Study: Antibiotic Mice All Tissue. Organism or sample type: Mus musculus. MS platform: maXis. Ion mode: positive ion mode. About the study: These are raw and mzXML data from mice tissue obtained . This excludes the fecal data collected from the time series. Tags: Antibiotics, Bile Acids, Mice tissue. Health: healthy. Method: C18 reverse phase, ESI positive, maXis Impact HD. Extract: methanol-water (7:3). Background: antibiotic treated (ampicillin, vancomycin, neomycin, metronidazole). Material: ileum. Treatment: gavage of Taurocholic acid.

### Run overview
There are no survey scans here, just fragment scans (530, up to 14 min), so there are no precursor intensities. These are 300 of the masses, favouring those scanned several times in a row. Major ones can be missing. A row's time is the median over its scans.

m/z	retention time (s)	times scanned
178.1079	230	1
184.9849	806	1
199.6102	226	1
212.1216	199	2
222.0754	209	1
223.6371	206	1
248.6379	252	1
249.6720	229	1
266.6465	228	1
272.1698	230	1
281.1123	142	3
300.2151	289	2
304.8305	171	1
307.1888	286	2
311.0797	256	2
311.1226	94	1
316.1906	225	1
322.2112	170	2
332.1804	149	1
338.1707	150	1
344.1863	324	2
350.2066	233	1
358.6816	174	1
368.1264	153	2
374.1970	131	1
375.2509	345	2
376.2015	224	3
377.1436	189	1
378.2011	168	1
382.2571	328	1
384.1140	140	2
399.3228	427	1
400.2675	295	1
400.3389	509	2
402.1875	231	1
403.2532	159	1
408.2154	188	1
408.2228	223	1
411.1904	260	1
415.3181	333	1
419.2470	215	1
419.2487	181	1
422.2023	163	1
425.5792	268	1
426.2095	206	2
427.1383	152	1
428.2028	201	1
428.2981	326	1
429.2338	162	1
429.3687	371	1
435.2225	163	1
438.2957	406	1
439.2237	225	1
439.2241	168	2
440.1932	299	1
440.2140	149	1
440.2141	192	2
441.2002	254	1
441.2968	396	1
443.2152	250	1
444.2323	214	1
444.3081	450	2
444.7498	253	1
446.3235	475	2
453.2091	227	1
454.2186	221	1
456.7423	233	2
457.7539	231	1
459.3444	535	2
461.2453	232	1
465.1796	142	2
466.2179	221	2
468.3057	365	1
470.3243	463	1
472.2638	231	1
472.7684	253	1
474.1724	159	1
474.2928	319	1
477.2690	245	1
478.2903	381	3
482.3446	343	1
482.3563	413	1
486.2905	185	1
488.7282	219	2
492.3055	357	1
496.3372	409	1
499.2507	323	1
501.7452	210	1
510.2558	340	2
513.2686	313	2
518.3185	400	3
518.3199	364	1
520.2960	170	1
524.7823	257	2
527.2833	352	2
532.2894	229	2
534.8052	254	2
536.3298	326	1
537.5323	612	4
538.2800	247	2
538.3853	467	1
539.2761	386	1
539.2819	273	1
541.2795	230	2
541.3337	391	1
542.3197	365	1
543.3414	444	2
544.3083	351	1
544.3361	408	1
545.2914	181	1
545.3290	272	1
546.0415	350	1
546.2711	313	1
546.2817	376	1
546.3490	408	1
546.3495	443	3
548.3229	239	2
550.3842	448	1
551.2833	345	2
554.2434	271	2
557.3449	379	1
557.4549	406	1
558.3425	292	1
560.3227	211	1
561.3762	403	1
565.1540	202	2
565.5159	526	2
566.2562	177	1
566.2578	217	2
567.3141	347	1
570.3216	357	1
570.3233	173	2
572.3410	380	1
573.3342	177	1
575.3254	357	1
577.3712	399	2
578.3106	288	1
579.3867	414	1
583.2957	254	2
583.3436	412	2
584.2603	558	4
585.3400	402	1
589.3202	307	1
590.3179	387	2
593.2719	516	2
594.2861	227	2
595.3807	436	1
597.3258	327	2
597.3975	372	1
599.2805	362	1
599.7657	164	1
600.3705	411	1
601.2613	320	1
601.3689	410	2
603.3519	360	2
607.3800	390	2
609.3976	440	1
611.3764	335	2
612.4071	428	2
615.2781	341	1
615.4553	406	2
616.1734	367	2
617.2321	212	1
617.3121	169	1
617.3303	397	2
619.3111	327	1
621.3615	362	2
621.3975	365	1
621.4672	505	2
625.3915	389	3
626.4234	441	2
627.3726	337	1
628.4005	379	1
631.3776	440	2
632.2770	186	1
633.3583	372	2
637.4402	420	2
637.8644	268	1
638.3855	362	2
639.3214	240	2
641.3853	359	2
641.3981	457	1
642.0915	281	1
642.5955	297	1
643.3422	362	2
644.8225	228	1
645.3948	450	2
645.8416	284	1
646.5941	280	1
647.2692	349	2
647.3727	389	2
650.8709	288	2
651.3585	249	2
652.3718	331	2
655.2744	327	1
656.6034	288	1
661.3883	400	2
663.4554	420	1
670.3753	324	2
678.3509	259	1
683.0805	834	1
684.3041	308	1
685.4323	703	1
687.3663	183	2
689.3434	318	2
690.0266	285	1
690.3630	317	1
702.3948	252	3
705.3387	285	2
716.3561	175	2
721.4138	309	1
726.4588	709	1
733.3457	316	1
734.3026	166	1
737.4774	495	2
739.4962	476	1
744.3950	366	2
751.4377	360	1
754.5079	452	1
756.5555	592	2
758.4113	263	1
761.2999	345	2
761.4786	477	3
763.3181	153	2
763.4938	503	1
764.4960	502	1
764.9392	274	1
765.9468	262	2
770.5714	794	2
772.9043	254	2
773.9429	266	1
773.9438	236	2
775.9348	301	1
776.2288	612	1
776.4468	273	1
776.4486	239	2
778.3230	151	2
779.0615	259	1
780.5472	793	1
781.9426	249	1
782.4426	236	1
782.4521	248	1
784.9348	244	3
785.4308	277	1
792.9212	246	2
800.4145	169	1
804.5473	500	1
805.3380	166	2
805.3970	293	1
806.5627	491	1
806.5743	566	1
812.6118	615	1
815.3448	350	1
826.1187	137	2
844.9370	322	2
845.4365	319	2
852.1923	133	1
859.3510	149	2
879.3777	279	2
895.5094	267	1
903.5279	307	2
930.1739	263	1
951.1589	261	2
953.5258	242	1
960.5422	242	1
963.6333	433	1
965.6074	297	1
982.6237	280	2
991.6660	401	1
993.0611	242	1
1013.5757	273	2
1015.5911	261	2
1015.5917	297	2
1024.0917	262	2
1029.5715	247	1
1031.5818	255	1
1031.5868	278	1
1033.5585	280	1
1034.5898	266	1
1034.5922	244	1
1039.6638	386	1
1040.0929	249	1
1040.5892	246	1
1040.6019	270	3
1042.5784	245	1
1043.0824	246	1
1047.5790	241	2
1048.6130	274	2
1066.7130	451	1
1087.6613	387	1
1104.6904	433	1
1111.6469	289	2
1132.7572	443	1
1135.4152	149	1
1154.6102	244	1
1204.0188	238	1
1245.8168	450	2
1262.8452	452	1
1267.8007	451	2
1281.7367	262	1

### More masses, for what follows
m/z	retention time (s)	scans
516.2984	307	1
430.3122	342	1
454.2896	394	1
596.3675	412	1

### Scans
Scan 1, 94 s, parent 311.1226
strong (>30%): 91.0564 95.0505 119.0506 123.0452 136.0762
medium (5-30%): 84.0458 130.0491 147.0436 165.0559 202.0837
Likely Glutamyltyrosine, NC(CCC(=O)NC(Cc1ccc(O)cc1)C(=O)O)C(=O)O (C14H18N2O6, [M+H]+).

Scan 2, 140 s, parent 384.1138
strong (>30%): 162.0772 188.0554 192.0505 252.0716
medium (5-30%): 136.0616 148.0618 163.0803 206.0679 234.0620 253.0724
Neutral formula C14H17N5O8 ([M+H]+); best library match S-N6-succinyladenosine, SMILES O1C(CO)C(O)C(O)C1n1cnc2c(NC(CC(=O)O)C(=O)O)ncnc21. Isomers are not excluded.
Annotated peaks: 136.0616 C5H6N5+ protonated adenine; 148.0618 C6H6N5+; 162.0772 C7H8N5+; 206.0679 C8H8N5O2+

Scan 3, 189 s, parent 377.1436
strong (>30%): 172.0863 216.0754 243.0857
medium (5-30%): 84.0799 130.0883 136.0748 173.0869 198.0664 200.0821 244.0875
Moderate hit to Riboflavin, Cc1cc2nc3c(=O)[nH]c(=O)nc-3n(CC(O)C(O)C(O)CO)c2cc1C; C17H20N4O6 as [M+H]+. The formula is firmer than the structure.
Annotated peaks: 172.0863 C10H10N3+; 198.0664 C11H8N3O+; 200.0821 C11H10N3O+; 216.0754 C11H10N3O2+

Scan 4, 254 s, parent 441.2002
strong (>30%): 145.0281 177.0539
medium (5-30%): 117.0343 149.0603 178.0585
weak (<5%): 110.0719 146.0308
Tentative: Diferuloyl putrescine (C24H28N2O6, [M+H]+), COc1cc(C=CC(=O)NCCCCNC(=O)C=Cc2ccc(O)c(OC)c2)ccc1O, or a close isomer.
Annotated peaks: 117.0343 C8H5O+; 145.0281 C9H5O2+; 149.0603 C9H9O2+; 177.0539 C10H9O3+

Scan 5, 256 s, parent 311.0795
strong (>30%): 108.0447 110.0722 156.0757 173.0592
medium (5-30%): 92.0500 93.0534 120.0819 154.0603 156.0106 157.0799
Level 3: C12H14N4O4S | [M+H]+ | Sulfadimethoxine or isomer | COc1cc(NS(=O)(=O)c2ccc(N)cc2)nc(OC)n1 Could also be Sulfadoxine (COc1ncnc(NS(=O)(=O)c2ccc(N)cc2)c1OC).
Annotated peaks: 92.0500 C6H6N+; 108.0447 C6H6NO+; 154.0603 C6H8N3O2+; 156.0106 C6H6NO2S+; 156.0757 C6H10N3O2+

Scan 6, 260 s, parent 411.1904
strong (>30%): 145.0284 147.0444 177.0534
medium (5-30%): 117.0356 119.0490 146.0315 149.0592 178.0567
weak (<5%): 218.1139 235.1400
Likely COc1cc(C=CC(=O)NCCCCNC(=O)C=Cc2ccc(O)cc2)ccc1O (C23H26N2O5, [M+H]+). Estimated probability 0.79. Likely class: Cinnamic acids and derivatives.
Annotated peaks: 119.0490 C8H7O+ (piece *C=Cc1ccc(O)cc1); 145.0284 C9H5O2+; 147.0444 C9H7O2+ coumaroyl acylium; 149.0592 C9H9O2+; 177.0534 C10H9O3+ feruloyl acylium
Candidates for C23H26N2O5 [M+H]+, with the chance of each: COc1cc(C=CC(=O)NCCCCNC(=O)C=Cc2ccc(O)cc2)ccc1O (0.79); not listed (0.21)

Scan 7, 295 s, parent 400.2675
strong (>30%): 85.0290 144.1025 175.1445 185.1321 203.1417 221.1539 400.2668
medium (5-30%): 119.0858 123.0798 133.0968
[M+H]+ of CAR 14:2;O2, C21H37NO6 (rule-based lipid annotation).
Annotated peaks: 85.0290 C4H5O2+; 119.0858 C9H11+; 123.0798 C8H11O+; 144.1025 C7H14NO2+; 185.1321 C14H17+; 203.1417 C14H19O+; 221.1539 C14H21O2+; 400.2668 precursor

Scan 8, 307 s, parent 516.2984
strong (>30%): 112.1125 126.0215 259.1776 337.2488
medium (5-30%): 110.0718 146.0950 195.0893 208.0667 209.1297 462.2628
[M+H]+ of C26H45NO7S; probably Taurocholic acid, CC(CCC(=O)NCCS(=O)(=O)O)C1CCC2C3C(O)CC4CC(O)CCC4(C)C3CC(O)C12C or a near isomer. Estimated probability 0.73.
Annotated peaks: 112.1125 C7H14N+; 126.0215 C2H8NO3S+; 195.0893 C10H13NO3+•
Candidates for C26H45NO7S [M+H]+, with the chance of each: Taurocholic acid, CC(CCC(=O)NCCS(=O)(=O)O)C1CCC2C3C(O)CC4CC(O)CCC4(C)C3CC(O)C12C (0.14); CC(CCC(=O)NCCS(=O)(=O)O)C1CCC2C3(O)CCC4CC(O)CCC4(C)C3CC(O)C12C (0.04); not listed (0.82)

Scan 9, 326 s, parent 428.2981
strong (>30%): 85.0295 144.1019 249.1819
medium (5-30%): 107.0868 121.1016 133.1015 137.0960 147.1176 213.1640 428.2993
Lipid: CAR 16:2;O2 (C23H41NO6, [M+H]+). Only the carbons, unsaturation and extra oxygens of the chain are known.
Annotated peaks: 121.1016 C9H13+; 133.1015 C10H13+; 137.0960 C9H13O+; 144.1019 C7H14NO2+; 147.1176 C11H15+; 213.1640 C16H21+; 428.2993 precursor

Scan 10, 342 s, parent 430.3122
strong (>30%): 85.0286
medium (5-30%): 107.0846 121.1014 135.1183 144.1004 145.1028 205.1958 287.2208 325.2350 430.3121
Level 3: CAR 16:1;O2 | C23H43NO6 | [M+H]+. Only the carbons, unsaturation and extra oxygens of the chain are known.
Annotated peaks: 85.0286 C4H5O2+; 107.0846 C8H11+; 121.1014 C9H13+; 205.1958 C15H25+; 287.2208 C16H31O4+; 325.2350 C19H33O4+; 430.3121 precursor

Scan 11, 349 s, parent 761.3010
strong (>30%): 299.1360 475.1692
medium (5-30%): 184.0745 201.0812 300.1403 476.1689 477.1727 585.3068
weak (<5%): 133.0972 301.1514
Tentatively Bilirubin glucuronide, C=CC1=C(C)C(=Cc2[nH]c(Cc3[nH]c(C=C4NC(=O)C(C)=C4C=C)c(C)c3CCC(=O)O)c(CCC(=O)OC3OC(C(=O)O)C(O)C(O)C3O)c2C)NC1=O or a related isomer (C39H44N4O12, [M+H]+). Estimated probability 0.52.
Annotated peaks: 133.0972 C5H13N2O2+; 301.1514 C12H21N4O5+
Candidates for C39H44N4O12 [M+H]+, with the chance of each: Bilirubin glucuronide, C=CC1=C(C)C(=Cc2[nH]c(Cc3[nH]c(C=C4NC(=O)C(C)=C4C=C)c(C)c3CCC(=O)O)c(CCC(=O)OC3OC(C(=O)O)C(O)C(O)C3O)c2C)NC1=O (0.23); mono(glucosyluronic acid)bilirubin, C=CC1=C(C)C(=Cc2[nH]c(Cc3[nH]c(C=C4NC(=O)C(C)=C4C=C)c(C)c3CCC(=O)OC3OC(C(=O)O)C(O)C(O)C3O)c(CCC(=O)O)c2C)NC1=O (0.21); C=CC1=C(C)C(=Cc2[nH]c(Cc3[nH]c(C=C4NC(=O)C(C)=C4C=C)c(C)c3CCC(=O)O)c(CCC(=O)OC3C(O)C(O)OC(C(=O)O)C3O)c2C)NC1=O (0.03); C=CC1=C(C)C(=Cc2[nH]c(Cc3[nH]c(C=C4NC(=O)C(C)=C4C=C)c(C)c3CCC(=O)O)c(CCC(=O)OC3C(O)OC(C(=O)O)C(O)C3O)c2C)NC1=O (0.03); not listed (0.50)

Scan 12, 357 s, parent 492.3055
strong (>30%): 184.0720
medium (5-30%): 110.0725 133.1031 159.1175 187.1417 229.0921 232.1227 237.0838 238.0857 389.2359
Tentatively the lipid LPC 16:2 (C24H46NO7P, [M+H]+). Estimated probability 0.65.
Annotated peaks: 159.1175 C12H15+; 184.0720 C5H15NO4P+

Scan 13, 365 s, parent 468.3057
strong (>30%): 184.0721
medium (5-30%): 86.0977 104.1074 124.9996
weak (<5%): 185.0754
Level 3: LPC 14:0 | C22H46NO7P | [M+H]+. Branching and the place of the chain on the backbone are not determined.
Annotated peaks: 104.1074 C5H14NO+; 124.9996 C2H6O4P+; 184.0721 C5H15NO4P+

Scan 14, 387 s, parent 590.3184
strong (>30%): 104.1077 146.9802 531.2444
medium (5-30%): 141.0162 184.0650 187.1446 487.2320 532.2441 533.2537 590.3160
Tentatively the lipid LPC 22:6 (C30H50NO7P, [M+Na]+). Estimated probability 0.61.
Annotated peaks: 104.1077 C5H14NO+; 141.0162 C4H6NaO4+; 531.2444 C27H41NaO7P+ (C3H9N lost); 532.2441 C26H40NNaO7P+ (C4H10 lost); 590.3160 precursor

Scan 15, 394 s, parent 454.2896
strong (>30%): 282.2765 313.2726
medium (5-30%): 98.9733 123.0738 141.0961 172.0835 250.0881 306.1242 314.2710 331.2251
Fragments are those of a lysophosphatidylethanolamine. Mass fits LPE 16:0, C21H44NO7P, as [M+H]+.
Annotated peaks: 313.2726 C19H37O3+

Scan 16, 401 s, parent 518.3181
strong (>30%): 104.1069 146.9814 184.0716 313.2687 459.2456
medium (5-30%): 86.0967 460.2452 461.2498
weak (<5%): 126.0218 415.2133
C24H50NO7P, [M+Na]+: LPC 16:0 or an isomer (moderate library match). The spectrum gives chain length, not branching or attachment site.
Annotated peaks: 86.0967 C5H12N+; 104.1069 C5H14NO+; 146.9814 C2H5NaO4P+; 459.2456 C21H41NaO7P+ (C3H9N lost)

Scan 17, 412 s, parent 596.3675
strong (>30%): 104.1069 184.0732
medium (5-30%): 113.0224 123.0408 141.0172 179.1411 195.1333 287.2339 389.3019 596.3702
Lipid: LPC 24:6 (C32H54NO7P, [M+H]+). Double-bond position and branching are not determined.
Annotated peaks: 104.1069 C5H14NO+; 113.0224 C5H5O3+; 141.0172 C6H5O4+; 184.0732 C5H15NO4P+; 389.3019 C25H41O3+; 596.3702 precursor

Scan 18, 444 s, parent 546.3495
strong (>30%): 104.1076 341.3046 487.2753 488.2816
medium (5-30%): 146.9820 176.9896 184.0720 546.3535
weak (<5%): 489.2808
[M+Na]+ of LPC 18:0, C26H54NO7P; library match, given at the level the spectrum supports.
Annotated peaks: 104.1076 C5H14NO+; 146.9820 C2H5NaO4P+; 341.3046 C21H41O3+; 487.2753 C23H45NaO7P+ (C3H9N lost); 546.3535 precursor

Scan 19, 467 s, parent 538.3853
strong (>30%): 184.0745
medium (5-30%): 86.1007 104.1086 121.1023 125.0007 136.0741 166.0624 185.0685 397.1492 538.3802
Tentatively the lipid LPC 19:0 (C27H56NO7P, [M+H]+). Estimated probability 0.53.
Annotated peaks: 125.0007 C2H6O4P+; 166.0624 C5H13NO3P+; 185.0685 C8H11NO4+•; 538.3802 precursor

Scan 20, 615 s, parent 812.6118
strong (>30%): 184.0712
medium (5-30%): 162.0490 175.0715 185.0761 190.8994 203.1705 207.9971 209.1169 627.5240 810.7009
PC 38:3, C46H86NO8P, [M+H]+; phosphatidylcholine by its class-specific fragments. Sum composition; the individual chains are not resolved.
Annotated peaks: 209.1169 C12H17O3+

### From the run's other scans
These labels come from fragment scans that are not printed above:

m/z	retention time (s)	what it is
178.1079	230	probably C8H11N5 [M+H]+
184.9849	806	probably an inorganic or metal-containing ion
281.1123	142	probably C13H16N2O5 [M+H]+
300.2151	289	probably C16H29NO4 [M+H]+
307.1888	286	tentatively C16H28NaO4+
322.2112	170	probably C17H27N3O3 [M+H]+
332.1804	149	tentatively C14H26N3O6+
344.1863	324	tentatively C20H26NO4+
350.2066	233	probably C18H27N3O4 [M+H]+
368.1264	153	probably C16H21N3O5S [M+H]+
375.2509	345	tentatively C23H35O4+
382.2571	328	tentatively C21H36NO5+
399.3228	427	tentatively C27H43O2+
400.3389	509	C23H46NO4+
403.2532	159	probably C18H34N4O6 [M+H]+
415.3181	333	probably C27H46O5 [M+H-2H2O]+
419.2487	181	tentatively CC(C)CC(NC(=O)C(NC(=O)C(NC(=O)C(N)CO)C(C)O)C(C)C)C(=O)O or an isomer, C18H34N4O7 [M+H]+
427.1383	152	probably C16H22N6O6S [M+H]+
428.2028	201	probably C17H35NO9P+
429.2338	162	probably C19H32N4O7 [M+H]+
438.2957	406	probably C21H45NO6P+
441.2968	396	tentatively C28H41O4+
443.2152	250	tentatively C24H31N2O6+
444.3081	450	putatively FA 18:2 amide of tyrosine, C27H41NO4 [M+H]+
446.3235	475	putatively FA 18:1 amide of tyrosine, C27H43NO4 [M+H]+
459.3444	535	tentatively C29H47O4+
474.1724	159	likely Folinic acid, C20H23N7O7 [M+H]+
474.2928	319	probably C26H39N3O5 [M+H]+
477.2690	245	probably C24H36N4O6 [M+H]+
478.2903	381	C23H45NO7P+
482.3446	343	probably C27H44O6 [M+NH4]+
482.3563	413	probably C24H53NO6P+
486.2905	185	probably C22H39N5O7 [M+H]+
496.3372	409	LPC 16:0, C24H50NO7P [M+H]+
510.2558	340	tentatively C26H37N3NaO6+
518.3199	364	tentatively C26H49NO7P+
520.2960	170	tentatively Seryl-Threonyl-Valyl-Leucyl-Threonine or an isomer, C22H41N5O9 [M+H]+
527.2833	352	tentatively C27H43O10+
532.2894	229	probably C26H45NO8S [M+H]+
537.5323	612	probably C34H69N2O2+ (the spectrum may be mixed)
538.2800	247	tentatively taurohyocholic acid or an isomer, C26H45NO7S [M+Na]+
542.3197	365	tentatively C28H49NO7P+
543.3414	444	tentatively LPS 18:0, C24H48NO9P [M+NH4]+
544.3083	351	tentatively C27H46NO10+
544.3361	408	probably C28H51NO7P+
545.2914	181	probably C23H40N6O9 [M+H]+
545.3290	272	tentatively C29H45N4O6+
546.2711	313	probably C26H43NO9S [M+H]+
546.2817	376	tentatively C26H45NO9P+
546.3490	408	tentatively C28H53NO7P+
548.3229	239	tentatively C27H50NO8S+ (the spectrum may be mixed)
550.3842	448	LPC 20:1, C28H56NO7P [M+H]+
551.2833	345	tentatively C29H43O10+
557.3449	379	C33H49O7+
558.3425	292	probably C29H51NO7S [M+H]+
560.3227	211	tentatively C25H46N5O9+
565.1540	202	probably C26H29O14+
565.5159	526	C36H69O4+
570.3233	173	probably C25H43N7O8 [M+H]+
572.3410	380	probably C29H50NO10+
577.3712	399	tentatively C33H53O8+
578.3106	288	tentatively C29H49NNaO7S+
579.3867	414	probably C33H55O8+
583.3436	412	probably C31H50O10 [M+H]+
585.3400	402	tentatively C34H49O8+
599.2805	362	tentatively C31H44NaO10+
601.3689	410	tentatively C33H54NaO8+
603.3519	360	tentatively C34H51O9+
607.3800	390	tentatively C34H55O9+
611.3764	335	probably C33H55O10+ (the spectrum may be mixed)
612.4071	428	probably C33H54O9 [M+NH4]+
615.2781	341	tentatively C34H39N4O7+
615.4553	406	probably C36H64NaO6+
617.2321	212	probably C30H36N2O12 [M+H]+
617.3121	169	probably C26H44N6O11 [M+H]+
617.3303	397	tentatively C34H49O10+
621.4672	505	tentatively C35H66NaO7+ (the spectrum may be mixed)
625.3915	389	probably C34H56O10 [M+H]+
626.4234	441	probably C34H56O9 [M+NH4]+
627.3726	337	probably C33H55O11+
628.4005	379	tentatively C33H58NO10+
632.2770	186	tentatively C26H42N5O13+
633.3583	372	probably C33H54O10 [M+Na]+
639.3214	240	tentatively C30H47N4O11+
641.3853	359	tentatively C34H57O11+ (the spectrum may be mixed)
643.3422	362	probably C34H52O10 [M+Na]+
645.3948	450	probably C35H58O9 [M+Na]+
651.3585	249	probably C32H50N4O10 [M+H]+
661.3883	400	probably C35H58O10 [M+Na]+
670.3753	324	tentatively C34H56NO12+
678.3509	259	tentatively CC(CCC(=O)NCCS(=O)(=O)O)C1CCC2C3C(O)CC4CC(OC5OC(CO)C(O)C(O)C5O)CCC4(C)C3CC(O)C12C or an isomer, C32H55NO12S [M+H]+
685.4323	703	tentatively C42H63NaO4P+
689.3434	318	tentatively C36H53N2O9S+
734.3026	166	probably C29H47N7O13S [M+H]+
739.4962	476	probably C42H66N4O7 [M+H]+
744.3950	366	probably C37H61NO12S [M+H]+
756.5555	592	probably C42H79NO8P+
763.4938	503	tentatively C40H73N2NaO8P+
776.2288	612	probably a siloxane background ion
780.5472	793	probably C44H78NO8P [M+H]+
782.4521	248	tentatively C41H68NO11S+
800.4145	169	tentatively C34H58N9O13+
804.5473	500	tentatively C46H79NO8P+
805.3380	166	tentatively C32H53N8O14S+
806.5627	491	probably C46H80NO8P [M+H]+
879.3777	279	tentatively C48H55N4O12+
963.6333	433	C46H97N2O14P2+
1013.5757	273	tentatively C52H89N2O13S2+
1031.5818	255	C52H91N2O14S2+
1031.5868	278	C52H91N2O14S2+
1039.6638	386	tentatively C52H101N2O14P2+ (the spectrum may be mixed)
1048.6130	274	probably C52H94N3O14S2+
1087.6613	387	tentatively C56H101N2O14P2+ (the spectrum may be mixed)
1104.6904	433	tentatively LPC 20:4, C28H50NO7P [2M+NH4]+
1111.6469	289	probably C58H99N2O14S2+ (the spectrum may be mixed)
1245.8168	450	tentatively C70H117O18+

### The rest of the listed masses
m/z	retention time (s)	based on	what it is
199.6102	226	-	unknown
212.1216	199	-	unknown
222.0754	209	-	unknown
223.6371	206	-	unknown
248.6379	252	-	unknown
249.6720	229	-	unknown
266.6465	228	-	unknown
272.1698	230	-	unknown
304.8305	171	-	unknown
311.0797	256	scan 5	tentatively Sulfadimethoxine or an isomer, C12H14N4O4S [M+H]+, often an added standard
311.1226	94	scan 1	likely Glutamyltyrosine, C14H18N2O6 [M+H]+
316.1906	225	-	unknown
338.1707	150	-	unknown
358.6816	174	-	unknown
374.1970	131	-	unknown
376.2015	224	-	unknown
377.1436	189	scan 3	tentatively Riboflavin or an isomer, C17H20N4O6 [M+H]+
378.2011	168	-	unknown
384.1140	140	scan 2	putatively S-N6-succinyladenosine, C14H17N5O8 [M+H]+
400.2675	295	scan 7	CAR 14:2;O2, C21H37NO6 [M+H]+
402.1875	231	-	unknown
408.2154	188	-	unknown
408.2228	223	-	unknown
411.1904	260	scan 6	likely COc1cc(C=CC(=O)NCCCCNC(=O)C=Cc2ccc(O)cc2)ccc1O, C23H26N2O5 [M+H]+
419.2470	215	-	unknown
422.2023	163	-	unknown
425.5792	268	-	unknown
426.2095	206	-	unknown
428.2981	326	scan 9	CAR 16:2;O2, C23H41NO6 [M+H]+
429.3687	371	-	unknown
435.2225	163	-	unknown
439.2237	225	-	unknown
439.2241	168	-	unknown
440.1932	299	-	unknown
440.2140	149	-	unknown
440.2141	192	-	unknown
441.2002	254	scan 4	tentatively Diferuloyl putrescine or an isomer, C24H28N2O6 [M+H]+
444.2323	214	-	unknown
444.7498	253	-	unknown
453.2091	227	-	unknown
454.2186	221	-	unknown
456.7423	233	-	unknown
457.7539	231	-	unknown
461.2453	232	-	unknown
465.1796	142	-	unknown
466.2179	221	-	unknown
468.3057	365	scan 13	LPC 14:0, C22H46NO7P [M+H]+
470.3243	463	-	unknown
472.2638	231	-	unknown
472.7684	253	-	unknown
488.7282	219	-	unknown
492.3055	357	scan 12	tentatively LPC 16:2, C24H46NO7P [M+H]+
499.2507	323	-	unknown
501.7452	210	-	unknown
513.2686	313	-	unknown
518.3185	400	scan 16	tentatively LPC 16:0 or an isomer, C24H50NO7P [M+Na]+
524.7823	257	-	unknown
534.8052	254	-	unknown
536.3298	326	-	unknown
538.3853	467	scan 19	tentatively LPC 19:0, C27H56NO7P [M+H]+
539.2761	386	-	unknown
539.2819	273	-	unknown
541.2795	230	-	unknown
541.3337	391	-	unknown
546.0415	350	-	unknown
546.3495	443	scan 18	putatively LPC 18:0, C26H54NO7P [M+Na]+
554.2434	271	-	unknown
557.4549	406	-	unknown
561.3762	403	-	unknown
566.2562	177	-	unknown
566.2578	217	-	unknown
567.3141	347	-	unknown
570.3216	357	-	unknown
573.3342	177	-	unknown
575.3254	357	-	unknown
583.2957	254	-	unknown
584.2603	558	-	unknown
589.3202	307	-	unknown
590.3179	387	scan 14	tentatively LPC 22:6, C30H50NO7P [M+Na]+
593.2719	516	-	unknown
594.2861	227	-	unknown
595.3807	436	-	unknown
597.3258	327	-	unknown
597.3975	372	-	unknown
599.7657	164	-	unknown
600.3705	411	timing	probably [M+NH4]+ of the molecule that gives 583.3436 (C31H50O10)
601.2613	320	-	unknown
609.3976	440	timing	probably [M+H]+ of the molecule that gives 626.4234 (C34H56O9)
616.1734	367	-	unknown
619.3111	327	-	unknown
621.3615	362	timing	probably [M+H]+ of the molecule that gives 643.3422 (C34H52O10)
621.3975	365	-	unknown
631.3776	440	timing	probably [M+Na]+ of the molecule that gives 626.4234 (C34H56O9)
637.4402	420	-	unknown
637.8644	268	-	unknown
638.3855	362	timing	probably [M+NH4]+ of the molecule that gives 643.3422 (C34H52O10)
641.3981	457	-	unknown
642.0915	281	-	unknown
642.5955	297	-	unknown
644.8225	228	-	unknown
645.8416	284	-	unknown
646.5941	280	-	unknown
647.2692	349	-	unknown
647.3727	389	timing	probably [M+Na]+ of the molecule that gives 625.3915 (C34H56O10)
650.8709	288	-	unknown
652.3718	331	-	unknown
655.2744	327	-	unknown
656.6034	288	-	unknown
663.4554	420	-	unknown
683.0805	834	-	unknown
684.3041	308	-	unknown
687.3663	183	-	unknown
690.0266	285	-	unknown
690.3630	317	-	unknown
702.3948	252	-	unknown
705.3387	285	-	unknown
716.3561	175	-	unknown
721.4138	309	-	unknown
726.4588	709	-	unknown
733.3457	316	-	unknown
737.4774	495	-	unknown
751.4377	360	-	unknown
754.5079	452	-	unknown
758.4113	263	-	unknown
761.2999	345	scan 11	tentatively Bilirubin glucuronide or an isomer, C39H44N4O12 [M+H]+
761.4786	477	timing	probably [M+Na]+ of the molecule that gives 739.4962 (C42H66N4O7)
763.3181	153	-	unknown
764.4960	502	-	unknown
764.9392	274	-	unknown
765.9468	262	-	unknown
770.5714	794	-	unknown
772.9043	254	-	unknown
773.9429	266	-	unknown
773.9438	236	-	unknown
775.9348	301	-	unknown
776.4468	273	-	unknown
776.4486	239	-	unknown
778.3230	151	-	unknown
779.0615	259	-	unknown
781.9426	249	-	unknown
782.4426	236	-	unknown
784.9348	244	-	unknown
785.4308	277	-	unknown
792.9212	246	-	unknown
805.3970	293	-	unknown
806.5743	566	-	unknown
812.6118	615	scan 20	PC 38:3, C46H86NO8P [M+H]+
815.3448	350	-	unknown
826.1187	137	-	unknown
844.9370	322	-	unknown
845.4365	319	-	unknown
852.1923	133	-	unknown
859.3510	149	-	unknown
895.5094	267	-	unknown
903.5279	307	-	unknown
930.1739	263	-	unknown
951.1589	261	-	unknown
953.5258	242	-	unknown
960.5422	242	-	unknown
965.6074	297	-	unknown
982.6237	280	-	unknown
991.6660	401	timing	probably [2M+H]+ of the molecule that gives 518.3185 (tentatively LPC 16:0 or an isomer)
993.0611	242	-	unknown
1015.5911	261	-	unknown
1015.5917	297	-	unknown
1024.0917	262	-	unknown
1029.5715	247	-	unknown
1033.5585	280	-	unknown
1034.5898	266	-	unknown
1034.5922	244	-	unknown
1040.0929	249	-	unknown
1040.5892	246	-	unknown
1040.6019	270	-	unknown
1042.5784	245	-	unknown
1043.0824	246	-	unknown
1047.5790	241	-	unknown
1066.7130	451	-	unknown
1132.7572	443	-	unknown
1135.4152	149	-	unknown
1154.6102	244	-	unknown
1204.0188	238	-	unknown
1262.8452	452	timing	probably [2M+NH4]+ of the molecule that gives 645.3948 (C35H58O9)
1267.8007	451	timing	probably [2M+Na]+ of the molecule that gives 645.3948 (C35H58O9)
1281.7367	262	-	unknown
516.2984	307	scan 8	likely Taurocholic acid or an isomer, C26H45NO7S [M+H]+
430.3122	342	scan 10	CAR 16:1;O2, C23H43NO6 [M+H]+
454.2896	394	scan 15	LPE 16:0, C21H44NO7P [M+H]+
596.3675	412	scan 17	LPC 24:6, C32H54NO7P [M+H]+

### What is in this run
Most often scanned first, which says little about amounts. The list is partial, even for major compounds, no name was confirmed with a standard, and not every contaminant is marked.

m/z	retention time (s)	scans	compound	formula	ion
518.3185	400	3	tentatively LPC 16:0 or an isomer	C24H50NO7P	[M+Na]+
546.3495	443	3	putatively LPC 18:0	C26H54NO7P	[M+Na]+
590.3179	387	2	tentatively LPC 22:6	C30H50NO7P	[M+Na]+
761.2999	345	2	tentatively Bilirubin glucuronide or an isomer	C39H44N4O12	[M+H]+
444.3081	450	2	putatively FA 18:2 amide of tyrosine	C27H41NO4	[M+H]+
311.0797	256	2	tentatively Sulfadimethoxine or an isomer, often an added standard	C12H14N4O4S	[M+H]+
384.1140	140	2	putatively S-N6-succinyladenosine	C14H17N5O8	[M+H]+
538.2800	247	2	tentatively taurohyocholic acid or an isomer	C26H45NO7S	[M+Na]+
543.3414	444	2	tentatively LPS 18:0	C24H48NO9P	[M+NH4]+
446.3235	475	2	putatively FA 18:1 amide of tyrosine	C27H43NO4	[M+H]+
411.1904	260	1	likely COc1cc(C=CC(=O)NCCCCNC(=O)C=Cc2ccc(O)cc2)ccc1O	C23H26N2O5	[M+H]+
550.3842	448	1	LPC 20:1	C28H56NO7P	[M+H]+
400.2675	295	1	CAR 14:2;O2	C21H37NO6	[M+H]+
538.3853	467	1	tentatively LPC 19:0	C27H56NO7P	[M+H]+
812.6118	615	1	PC 38:3	C46H86NO8P	[M+H]+
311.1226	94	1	likely Glutamyltyrosine	C14H18N2O6	[M+H]+
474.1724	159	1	likely Folinic acid	C20H23N7O7	[M+H]+
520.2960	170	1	tentatively Seryl-Threonyl-Valyl-Leucyl-Threonine or an isomer	C22H41N5O9	[M+H]+
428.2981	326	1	CAR 16:2;O2	C23H41NO6	[M+H]+
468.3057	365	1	LPC 14:0	C22H46NO7P	[M+H]+
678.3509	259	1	tentatively CC(CCC(=O)NCCS(=O)(=O)O)C1CCC2C3C(O)CC4CC(OC5OC(CO)C(O)C(O)C5O)CCC4(C)C3CC(O)C12C or an isomer	C32H55NO12S	[M+H]+
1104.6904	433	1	tentatively LPC 20:4	C28H50NO7P	[2M+NH4]+
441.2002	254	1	tentatively Diferuloyl putrescine or an isomer	C24H28N2O6	[M+H]+
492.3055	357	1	tentatively LPC 16:2	C24H46NO7P	[M+H]+
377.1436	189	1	tentatively Riboflavin or an isomer	C17H20N4O6	[M+H]+
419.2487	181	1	tentatively CC(C)CC(NC(=O)C(NC(=O)C(NC(=O)C(N)CO)C(C)O)C(C)C)C(=O)O or an isomer	C18H34N4O7	[M+H]+
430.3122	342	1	CAR 16:1;O2	C23H43NO6	[M+H]+
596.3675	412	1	LPC 24:6	C32H54NO7P	[M+H]+
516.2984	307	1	likely Taurocholic acid or an isomer	C26H45NO7S	[M+H]+
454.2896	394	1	LPE 16:0	C21H44NO7P	[M+H]+